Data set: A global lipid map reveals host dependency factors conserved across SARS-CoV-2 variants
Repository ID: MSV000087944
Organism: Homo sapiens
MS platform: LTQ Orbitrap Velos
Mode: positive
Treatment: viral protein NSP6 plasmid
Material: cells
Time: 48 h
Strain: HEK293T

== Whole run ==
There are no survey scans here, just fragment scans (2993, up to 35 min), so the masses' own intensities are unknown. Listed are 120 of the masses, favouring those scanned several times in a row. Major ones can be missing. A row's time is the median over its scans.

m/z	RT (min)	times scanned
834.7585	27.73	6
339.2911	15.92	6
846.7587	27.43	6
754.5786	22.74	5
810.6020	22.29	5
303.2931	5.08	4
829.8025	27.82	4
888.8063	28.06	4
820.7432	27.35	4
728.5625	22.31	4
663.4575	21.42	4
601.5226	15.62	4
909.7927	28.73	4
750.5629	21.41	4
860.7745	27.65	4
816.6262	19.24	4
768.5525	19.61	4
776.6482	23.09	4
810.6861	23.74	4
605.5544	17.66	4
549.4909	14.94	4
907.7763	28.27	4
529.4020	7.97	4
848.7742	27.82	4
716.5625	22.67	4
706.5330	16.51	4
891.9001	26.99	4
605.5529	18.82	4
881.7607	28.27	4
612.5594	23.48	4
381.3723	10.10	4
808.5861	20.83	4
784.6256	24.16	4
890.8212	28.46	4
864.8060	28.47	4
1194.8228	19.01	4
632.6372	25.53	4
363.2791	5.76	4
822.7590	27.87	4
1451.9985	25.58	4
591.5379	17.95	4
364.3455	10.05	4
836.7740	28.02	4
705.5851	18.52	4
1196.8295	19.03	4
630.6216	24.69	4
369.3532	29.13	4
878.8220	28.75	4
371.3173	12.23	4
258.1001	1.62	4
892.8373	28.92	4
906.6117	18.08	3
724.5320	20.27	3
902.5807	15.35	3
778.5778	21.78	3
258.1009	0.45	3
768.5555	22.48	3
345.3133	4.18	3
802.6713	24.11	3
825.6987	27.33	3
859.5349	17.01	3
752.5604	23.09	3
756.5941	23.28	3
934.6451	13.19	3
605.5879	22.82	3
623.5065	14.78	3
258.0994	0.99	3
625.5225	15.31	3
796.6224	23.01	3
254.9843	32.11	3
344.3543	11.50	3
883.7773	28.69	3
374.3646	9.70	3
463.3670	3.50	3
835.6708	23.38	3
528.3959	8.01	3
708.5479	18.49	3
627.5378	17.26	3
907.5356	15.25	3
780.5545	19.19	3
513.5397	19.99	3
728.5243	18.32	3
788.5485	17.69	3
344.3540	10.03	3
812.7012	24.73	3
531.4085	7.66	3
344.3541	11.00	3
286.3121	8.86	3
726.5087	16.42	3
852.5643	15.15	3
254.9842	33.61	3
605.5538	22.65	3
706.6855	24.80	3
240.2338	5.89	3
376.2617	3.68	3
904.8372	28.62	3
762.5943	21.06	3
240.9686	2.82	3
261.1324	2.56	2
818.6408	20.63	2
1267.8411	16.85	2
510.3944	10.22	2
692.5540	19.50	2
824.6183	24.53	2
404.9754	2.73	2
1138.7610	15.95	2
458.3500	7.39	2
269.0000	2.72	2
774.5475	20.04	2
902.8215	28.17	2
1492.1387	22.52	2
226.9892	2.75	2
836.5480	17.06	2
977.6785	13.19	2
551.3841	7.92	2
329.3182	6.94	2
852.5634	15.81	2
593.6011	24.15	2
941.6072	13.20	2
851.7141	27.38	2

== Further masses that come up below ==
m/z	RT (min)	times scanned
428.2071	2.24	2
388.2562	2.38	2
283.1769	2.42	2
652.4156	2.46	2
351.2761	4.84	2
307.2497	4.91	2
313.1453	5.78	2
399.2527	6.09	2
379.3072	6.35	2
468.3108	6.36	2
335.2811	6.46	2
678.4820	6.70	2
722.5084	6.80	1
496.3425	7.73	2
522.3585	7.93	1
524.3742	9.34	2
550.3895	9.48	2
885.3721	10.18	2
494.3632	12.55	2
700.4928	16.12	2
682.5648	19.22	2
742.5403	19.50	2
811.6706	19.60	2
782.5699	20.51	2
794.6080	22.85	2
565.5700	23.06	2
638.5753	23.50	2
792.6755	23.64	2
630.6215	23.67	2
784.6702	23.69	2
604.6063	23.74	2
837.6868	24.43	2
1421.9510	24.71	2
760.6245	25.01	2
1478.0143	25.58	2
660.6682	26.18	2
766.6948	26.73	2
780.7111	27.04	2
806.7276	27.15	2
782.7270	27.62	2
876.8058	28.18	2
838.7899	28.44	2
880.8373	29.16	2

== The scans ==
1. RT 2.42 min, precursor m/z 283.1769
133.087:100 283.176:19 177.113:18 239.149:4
Hexaethylene glycol, OCCOCCOCCOCCOCCOCCO; C12H26O7, [M+H]+. No standard was run. Class: Organooxygen compounds.
Ranked candidates for C12H26O7 [M+H]+:
- 96% Hexaethylene glycol, OCCOCCOCCOCCOCCOCCO
- 4% other

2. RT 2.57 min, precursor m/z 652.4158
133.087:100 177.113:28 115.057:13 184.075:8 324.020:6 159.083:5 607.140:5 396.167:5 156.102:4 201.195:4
[M+NH4]+ of C28H58O15, probably HO-PEG14-OH, OCCOCCOCCOCCOCCOCCOCCOCCOCCOCCOCCOCCOCCOCCO. A better scan would help confirm this.
Ranked candidates for C28H58O15 [M+NH4]+:
- 72% HO-PEG14-OH, OCCOCCOCCOCCOCCOCCOCCOCCOCCOCCOCCOCCOCCOCCO
- 28% other

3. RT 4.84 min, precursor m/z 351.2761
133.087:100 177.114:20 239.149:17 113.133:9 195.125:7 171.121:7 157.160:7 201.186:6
Tentatively 3,6,9,12,15-Pentaoxatricosan-1-ol, CCCCCCCCOCCOCCOCCOCCOCCO (C18H38O6, [M+H]+). Class: Organooxygen compounds.
Ranked candidates for C18H38O6 [M+H]+:
- 69% 3,6,9,12,15-Pentaoxatricosan-1-ol, CCCCCCCCOCCOCCOCCOCCOCCO
- 31% other

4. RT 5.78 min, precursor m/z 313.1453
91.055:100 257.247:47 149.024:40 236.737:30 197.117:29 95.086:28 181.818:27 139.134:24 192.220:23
[M+H]+ of C19H20O4; a weak lead is Benzyl butyl phthalate, CCCCOC(=O)c1ccccc1C(=O)OCc1ccccc1 or something close to it.

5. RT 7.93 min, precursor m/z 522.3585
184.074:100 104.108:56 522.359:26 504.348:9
Fragments are those of a lysophosphatidylcholine. Mass fits LPC 18:1, C26H52NO7P, as [M+H]+. The chain is known only by its carbons and double bonds.

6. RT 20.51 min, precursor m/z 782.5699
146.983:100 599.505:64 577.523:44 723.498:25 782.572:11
[M+Na]+ of PC 34:1, C42H82NO8P.

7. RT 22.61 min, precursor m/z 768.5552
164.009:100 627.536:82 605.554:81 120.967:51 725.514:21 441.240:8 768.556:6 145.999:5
[M+Na]+ of PE 36:1, C41H80NO8P.

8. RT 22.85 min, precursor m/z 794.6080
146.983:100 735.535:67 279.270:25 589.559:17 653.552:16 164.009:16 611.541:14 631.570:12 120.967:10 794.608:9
Precursor loses C3H9N to 735.535. A weak lead: PC O-36:2, C44H86NO7P, [M+Na]+.

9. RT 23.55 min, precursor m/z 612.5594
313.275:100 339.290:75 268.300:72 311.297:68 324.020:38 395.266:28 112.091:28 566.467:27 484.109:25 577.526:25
Level 3: DG 16:0_18:1 | C37H70O5 | [M+NH4]+.

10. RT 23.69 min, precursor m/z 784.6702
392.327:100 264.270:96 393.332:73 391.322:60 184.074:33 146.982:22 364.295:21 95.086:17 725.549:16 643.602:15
Level 3: HexCer 18:1;O2/22:0 | C46H89NO8 | [M+H]+. Double-bond positions are not determined.

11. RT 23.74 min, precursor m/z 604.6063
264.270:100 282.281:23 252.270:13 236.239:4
Cer 18:1;O2/22:0, C40H79NO3, [M+H-H2O]+; ceramide by its class-specific fragments.

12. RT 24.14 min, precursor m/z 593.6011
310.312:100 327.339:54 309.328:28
[M+H]+ of C38H76N2O2; probably CCCCCCCCCCCCCCCCCC(=O)NCCNC(=O)CCCCCCCCCCCCCCCCC or a near isomer. Class: Fatty Acyls.

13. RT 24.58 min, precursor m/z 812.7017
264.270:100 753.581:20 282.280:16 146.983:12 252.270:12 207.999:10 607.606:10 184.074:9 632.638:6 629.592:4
Level 3: HexCer 18:1;O2/24:0 | C48H93NO8 | [M+H]+. Double-bond positions are not determined.

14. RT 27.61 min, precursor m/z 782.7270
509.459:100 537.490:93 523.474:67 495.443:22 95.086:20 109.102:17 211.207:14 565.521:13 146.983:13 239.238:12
Level 3: TG 45:0 | C48H92O6 | [M+NH4]+.

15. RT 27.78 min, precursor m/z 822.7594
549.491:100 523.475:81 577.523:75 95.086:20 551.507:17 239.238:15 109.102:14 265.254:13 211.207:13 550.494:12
Level 3: TG 48:1 | C51H96O6 | [M+NH4]+.

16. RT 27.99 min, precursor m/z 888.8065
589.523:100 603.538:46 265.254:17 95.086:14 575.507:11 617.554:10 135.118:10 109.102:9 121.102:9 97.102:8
Lipid: TG 53:3 (C56H102O6, [M+NH4]+).

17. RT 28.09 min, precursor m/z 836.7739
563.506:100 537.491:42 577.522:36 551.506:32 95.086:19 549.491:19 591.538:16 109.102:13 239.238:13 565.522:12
[M+NH4]+ of TG 49:1, C52H98O6 (rule-based lipid annotation).

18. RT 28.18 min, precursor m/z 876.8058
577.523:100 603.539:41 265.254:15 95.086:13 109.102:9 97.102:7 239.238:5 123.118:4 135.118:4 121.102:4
Lipid: TG 52:2 (C55H102O6, [M+NH4]+).

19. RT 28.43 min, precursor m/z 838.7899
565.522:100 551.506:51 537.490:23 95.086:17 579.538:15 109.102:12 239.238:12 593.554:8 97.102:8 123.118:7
Lipid: TG 49:0 (C52H100O6, [M+NH4]+). Sum composition; the individual chains are not resolved.

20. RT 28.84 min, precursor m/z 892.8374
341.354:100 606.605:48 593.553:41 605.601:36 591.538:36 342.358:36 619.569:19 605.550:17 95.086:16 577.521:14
[M+NH4]+ of TG 53:1, C56H106O6 (rule-based lipid annotation).

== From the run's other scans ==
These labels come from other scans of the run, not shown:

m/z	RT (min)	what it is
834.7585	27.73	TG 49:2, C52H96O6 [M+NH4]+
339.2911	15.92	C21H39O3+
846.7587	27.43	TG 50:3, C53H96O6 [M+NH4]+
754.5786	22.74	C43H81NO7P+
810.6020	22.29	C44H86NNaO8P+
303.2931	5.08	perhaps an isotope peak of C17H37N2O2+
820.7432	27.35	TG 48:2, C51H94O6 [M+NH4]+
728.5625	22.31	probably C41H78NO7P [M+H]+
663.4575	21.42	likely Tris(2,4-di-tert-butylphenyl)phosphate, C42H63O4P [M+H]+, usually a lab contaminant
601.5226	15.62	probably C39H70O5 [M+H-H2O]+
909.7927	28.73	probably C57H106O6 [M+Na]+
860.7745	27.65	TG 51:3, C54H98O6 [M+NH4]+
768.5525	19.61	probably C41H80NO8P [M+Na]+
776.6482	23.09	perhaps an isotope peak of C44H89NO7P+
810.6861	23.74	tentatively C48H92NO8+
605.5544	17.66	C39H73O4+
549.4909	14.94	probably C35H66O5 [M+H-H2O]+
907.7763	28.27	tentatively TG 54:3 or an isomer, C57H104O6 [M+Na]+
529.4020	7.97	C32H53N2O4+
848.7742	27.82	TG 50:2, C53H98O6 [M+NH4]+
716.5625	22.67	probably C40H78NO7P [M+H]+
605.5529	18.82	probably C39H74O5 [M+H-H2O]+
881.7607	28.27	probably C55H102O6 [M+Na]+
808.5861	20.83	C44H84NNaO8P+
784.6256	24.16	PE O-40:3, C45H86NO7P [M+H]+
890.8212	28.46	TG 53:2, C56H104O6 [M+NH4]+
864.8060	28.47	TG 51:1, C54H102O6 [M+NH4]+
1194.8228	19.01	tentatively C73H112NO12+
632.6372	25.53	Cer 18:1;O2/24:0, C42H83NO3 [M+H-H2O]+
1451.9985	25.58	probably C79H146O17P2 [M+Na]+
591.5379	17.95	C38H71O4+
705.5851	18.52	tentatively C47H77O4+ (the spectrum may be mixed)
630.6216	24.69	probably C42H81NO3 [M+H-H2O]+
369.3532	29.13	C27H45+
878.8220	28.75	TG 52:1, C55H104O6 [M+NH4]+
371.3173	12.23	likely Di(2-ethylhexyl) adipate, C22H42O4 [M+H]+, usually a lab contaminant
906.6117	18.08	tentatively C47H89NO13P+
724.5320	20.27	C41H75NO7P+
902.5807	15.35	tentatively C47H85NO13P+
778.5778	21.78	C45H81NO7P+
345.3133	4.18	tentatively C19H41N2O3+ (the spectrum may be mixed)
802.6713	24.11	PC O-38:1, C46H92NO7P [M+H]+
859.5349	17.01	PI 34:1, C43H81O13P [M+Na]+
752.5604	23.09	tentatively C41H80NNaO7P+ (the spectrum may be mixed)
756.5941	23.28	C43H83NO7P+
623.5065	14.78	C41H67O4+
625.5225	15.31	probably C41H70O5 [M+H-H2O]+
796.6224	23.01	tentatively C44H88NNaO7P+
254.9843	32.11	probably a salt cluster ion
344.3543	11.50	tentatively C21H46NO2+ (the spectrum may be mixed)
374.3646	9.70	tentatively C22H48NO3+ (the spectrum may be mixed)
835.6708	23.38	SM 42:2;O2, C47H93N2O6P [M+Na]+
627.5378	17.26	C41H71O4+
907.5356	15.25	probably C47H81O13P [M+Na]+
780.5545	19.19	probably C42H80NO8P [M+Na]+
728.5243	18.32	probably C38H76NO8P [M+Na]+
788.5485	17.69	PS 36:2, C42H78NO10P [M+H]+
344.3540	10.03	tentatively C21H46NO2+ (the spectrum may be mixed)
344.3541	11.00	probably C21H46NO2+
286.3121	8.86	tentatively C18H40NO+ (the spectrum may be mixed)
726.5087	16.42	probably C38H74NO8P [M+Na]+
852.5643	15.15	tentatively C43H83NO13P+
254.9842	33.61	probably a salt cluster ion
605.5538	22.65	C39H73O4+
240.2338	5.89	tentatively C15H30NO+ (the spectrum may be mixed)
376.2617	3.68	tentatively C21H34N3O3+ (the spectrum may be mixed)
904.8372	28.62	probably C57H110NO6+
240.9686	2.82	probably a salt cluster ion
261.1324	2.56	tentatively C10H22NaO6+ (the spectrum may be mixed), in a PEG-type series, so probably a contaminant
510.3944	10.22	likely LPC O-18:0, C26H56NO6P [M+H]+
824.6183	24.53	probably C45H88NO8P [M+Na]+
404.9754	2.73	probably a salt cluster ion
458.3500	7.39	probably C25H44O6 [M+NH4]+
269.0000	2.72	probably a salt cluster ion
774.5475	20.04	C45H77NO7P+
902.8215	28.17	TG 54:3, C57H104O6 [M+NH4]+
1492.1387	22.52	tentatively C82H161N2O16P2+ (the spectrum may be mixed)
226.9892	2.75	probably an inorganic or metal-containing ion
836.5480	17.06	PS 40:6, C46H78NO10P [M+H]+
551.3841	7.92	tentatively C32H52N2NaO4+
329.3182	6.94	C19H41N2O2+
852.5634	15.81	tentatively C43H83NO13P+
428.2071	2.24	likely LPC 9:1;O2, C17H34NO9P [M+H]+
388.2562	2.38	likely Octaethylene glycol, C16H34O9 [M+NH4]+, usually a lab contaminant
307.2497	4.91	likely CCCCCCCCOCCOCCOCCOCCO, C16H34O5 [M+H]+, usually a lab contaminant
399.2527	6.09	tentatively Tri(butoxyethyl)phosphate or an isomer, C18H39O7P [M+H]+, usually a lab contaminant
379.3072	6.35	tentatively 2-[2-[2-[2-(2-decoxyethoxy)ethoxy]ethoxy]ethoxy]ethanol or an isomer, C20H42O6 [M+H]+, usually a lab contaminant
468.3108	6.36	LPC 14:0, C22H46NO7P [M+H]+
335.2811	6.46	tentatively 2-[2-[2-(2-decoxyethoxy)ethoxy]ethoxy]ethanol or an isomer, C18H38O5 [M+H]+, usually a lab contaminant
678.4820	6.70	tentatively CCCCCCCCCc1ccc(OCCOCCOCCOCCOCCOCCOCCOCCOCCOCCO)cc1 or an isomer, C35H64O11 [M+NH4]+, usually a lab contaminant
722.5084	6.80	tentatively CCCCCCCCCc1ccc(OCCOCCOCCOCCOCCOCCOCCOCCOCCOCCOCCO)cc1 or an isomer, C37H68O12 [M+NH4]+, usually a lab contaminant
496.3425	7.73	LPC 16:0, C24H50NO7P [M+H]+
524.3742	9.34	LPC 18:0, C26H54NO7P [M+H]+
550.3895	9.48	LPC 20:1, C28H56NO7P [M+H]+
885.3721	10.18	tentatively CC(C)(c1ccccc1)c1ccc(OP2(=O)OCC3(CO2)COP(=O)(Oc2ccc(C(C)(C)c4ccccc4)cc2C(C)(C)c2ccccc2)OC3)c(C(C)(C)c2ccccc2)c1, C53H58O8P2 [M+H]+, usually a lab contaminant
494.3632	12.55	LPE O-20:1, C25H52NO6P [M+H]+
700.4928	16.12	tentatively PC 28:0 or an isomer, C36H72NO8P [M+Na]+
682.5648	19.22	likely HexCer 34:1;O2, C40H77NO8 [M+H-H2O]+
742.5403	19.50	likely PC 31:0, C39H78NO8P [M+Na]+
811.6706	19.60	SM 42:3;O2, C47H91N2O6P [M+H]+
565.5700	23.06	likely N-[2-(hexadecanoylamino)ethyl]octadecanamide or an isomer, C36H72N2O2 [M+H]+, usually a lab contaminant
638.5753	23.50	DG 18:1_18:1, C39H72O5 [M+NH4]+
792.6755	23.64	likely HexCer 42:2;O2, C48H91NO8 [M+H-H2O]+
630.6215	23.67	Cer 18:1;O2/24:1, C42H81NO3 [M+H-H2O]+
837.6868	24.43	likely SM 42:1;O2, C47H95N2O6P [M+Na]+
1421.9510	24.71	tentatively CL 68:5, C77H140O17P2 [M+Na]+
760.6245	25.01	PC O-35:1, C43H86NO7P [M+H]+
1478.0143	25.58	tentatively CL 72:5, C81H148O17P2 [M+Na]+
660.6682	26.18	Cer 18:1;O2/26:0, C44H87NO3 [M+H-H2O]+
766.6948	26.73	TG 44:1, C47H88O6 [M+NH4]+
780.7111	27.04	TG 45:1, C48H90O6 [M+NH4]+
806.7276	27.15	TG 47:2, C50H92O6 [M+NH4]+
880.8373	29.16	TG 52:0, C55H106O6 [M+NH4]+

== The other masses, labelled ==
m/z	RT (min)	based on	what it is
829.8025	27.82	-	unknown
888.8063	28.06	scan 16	TG 53:3, C56H102O6 [M+NH4]+
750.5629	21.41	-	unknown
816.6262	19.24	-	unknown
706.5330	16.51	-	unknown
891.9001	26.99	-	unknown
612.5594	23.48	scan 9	DG 16:0_18:1, C37H70O5 [M+NH4]+
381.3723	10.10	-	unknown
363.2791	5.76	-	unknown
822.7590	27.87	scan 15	TG 48:1, C51H96O6 [M+NH4]+
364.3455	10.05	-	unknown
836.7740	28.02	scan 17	TG 49:1, C52H98O6 [M+NH4]+
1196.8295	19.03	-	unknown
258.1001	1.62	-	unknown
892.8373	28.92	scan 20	TG 53:1, C56H106O6 [M+NH4]+
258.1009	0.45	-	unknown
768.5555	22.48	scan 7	PE 36:1, C41H80NO8P [M+Na]+
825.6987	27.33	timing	probably [M+Na]+ of the molecule that gives 820.7432 (TG 48:2)
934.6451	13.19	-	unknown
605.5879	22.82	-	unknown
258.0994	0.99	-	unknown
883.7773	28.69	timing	probably [M+Na]+ of the molecule that gives 878.8220 (TG 52:1)
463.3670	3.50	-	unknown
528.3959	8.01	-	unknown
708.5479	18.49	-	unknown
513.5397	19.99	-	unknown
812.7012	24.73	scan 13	HexCer 18:1;O2/24:0, C48H93NO8 [M+H]+
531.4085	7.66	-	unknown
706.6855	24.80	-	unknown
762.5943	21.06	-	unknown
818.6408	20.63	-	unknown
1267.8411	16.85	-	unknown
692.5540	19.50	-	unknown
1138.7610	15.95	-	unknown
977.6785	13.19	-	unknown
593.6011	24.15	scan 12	likely CCCCCCCCCCCCCCCCCC(=O)NCCNC(=O)CCCCCCCCCCCCCCCCC or an isomer, C38H76N2O2 [M+H]+, usually a lab contaminant
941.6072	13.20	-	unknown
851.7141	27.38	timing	probably [M+Na]+ of the molecule that gives 846.7587 (TG 50:3)
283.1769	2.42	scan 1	Hexaethylene glycol, C12H26O7 [M+H]+, usually a lab contaminant
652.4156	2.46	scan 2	likely HO-PEG14-OH, C28H58O15 [M+NH4]+, usually a lab contaminant
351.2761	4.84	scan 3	tentatively 3,6,9,12,15-Pentaoxatricosan-1-ol, C18H38O6 [M+H]+, usually a lab contaminant
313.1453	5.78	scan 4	tentatively Benzyl butyl phthalate or an isomer, C19H20O4 [M+H]+, usually a lab contaminant
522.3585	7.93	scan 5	LPC 18:1, C26H52NO7P [M+H]+
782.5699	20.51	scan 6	PC 34:1, C42H82NO8P [M+Na]+
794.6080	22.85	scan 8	tentatively PC O-36:2, C44H86NO7P [M+Na]+
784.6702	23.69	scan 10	HexCer 18:1;O2/22:0, C46H89NO8 [M+H]+
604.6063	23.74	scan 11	Cer 18:1;O2/22:0, C40H79NO3 [M+H-H2O]+
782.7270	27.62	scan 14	TG 45:0, C48H92O6 [M+NH4]+
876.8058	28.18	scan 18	TG 52:2, C55H102O6 [M+NH4]+
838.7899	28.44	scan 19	TG 49:0, C52H100O6 [M+NH4]+

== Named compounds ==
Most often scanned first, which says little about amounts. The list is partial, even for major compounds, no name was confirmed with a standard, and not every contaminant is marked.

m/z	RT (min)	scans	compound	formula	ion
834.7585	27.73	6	TG 49:2	C52H96O6	[M+NH4]+
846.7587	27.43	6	TG 50:3	C53H96O6	[M+NH4]+
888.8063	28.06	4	TG 53:3	C56H102O6	[M+NH4]+
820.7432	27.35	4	TG 48:2	C51H94O6	[M+NH4]+
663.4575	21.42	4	likely Tris(2,4-di-tert-butylphenyl)phosphate, usually a lab contaminant	C42H63O4P	[M+H]+
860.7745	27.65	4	TG 51:3	C54H98O6	[M+NH4]+
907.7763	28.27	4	tentatively TG 54:3 or an isomer	C57H104O6	[M+Na]+
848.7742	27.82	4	TG 50:2	C53H98O6	[M+NH4]+
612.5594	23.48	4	DG 16:0_18:1	C37H70O5	[M+NH4]+
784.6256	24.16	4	PE O-40:3	C45H86NO7P	[M+H]+
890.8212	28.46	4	TG 53:2	C56H104O6	[M+NH4]+
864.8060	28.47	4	TG 51:1	C54H102O6	[M+NH4]+
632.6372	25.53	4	Cer 18:1;O2/24:0	C42H83NO3	[M+H-H2O]+
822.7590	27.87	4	TG 48:1	C51H96O6	[M+NH4]+
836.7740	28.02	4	TG 49:1	C52H98O6	[M+NH4]+
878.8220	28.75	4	TG 52:1	C55H104O6	[M+NH4]+
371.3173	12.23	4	likely Di(2-ethylhexyl) adipate, usually a lab contaminant	C22H42O4	[M+H]+
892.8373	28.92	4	TG 53:1	C56H106O6	[M+NH4]+
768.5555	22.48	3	PE 36:1	C41H80NO8P	[M+Na]+
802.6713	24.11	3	PC O-38:1	C46H92NO7P	[M+H]+
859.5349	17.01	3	PI 34:1	C43H81O13P	[M+Na]+
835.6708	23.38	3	SM 42:2;O2	C47H93N2O6P	[M+Na]+
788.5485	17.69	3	PS 36:2	C42H78NO10P	[M+H]+
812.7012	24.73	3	HexCer 18:1;O2/24:0	C48H93NO8	[M+H]+
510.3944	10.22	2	likely LPC O-18:0	C26H56NO6P	[M+H]+
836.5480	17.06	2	PS 40:6	C46H78NO10P	[M+H]+
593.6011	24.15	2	likely CCCCCCCCCCCCCCCCCC(=O)NCCNC(=O)CCCCCCCCCCCCCCCCC or an isomer, usually a lab contaminant	C38H76N2O2	[M+H]+
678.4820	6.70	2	tentatively CCCCCCCCCc1ccc(OCCOCCOCCOCCOCCOCCOCCOCCOCCOCCO)cc1 or an isomer, usually a lab contaminant	C35H64O11	[M+NH4]+
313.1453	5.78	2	tentatively Benzyl butyl phthalate or an isomer, usually a lab contaminant	C19H20O4	[M+H]+
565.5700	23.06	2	likely N-[2-(hexadecanoylamino)ethyl]octadecanamide or an isomer, usually a lab contaminant	C36H72N2O2	[M+H]+
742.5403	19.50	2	likely PC 31:0	C39H78NO8P	[M+Na]+
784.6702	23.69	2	HexCer 18:1;O2/22:0	C46H89NO8	[M+H]+
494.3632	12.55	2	LPE O-20:1	C25H52NO6P	[M+H]+
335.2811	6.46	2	tentatively 2-[2-[2-(2-decoxyethoxy)ethoxy]ethoxy]ethanol or an isomer, usually a lab contaminant	C18H38O5	[M+H]+
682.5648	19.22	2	likely HexCer 34:1;O2	C40H77NO8	[M+H-H2O]+
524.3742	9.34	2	LPC 18:0	C26H54NO7P	[M+H]+
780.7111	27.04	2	TG 45:1	C48H90O6	[M+NH4]+
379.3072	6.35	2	tentatively 2-[2-[2-[2-(2-decoxyethoxy)ethoxy]ethoxy]ethoxy]ethanol or an isomer, usually a lab contaminant	C20H42O6	[M+H]+
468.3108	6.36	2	LPC 14:0	C22H46NO7P	[M+H]+
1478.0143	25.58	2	tentatively CL 72:5	C81H148O17P2	[M+Na]+
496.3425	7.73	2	LPC 16:0	C24H50NO7P	[M+H]+
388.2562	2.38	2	likely Octaethylene glycol, usually a lab contaminant	C16H34O9	[M+NH4]+
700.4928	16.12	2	tentatively PC 28:0 or an isomer	C36H72NO8P	[M+Na]+
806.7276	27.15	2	TG 47:2	C50H92O6	[M+NH4]+
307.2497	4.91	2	likely CCCCCCCCOCCOCCOCCOCCO, usually a lab contaminant	C16H34O5	[M+H]+
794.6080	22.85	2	tentatively PC O-36:2	C44H86NO7P	[M+Na]+
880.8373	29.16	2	TG 52:0	C55H106O6	[M+NH4]+
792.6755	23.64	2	likely HexCer 42:2;O2	C48H91NO8	[M+H-H2O]+
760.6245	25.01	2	PC O-35:1	C43H86NO7P	[M+H]+
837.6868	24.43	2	likely SM 42:1;O2	C47H95N2O6P	[M+Na]+
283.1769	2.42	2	Hexaethylene glycol, usually a lab contaminant	C12H26O7	[M+H]+
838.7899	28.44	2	TG 49:0	C52H100O6	[M+NH4]+
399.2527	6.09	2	tentatively Tri(butoxyethyl)phosphate or an isomer, usually a lab contaminant	C18H39O7P	[M+H]+
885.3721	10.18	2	tentatively CC(C)(c1ccccc1)c1ccc(OP2(=O)OCC3(CO2)COP(=O)(Oc2ccc(C(C)(C)c4ccccc4)cc2C(C)(C)c2ccccc2)OC3)c(C(C)(C)c2ccccc2)c1, usually a lab contaminant	C53H58O8P2	[M+H]+
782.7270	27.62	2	TG 45:0	C48H92O6	[M+NH4]+
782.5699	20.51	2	PC 34:1	C42H82NO8P	[M+Na]+
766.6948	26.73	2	TG 44:1	C47H88O6	[M+NH4]+
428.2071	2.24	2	likely LPC 9:1;O2	C17H34NO9P	[M+H]+
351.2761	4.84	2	tentatively 3,6,9,12,15-Pentaoxatricosan-1-ol, usually a lab contaminant	C18H38O6	[M+H]+
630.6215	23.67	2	Cer 18:1;O2/24:1	C42H81NO3	[M+H-H2O]+
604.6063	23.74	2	Cer 18:1;O2/22:0	C40H79NO3	[M+H-H2O]+
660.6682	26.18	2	Cer 18:1;O2/26:0	C44H87NO3	[M+H-H2O]+
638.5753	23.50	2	DG 18:1_18:1	C39H72O5	[M+NH4]+
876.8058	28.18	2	TG 52:2	C55H102O6	[M+NH4]+
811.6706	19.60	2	SM 42:3;O2	C47H91N2O6P	[M+H]+
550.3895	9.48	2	LPC 20:1	C28H56NO7P	[M+H]+
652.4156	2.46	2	likely HO-PEG14-OH, usually a lab contaminant	C28H58O15	[M+NH4]+
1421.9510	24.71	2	tentatively CL 68:5	C77H140O17P2	[M+Na]+
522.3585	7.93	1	LPC 18:1	C26H52NO7P	[M+H]+
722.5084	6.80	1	tentatively CCCCCCCCCc1ccc(OCCOCCOCCOCCOCCOCCOCCOCCOCCOCCOCCO)cc1 or an isomer, usually a lab contaminant	C37H68O12	[M+NH4]+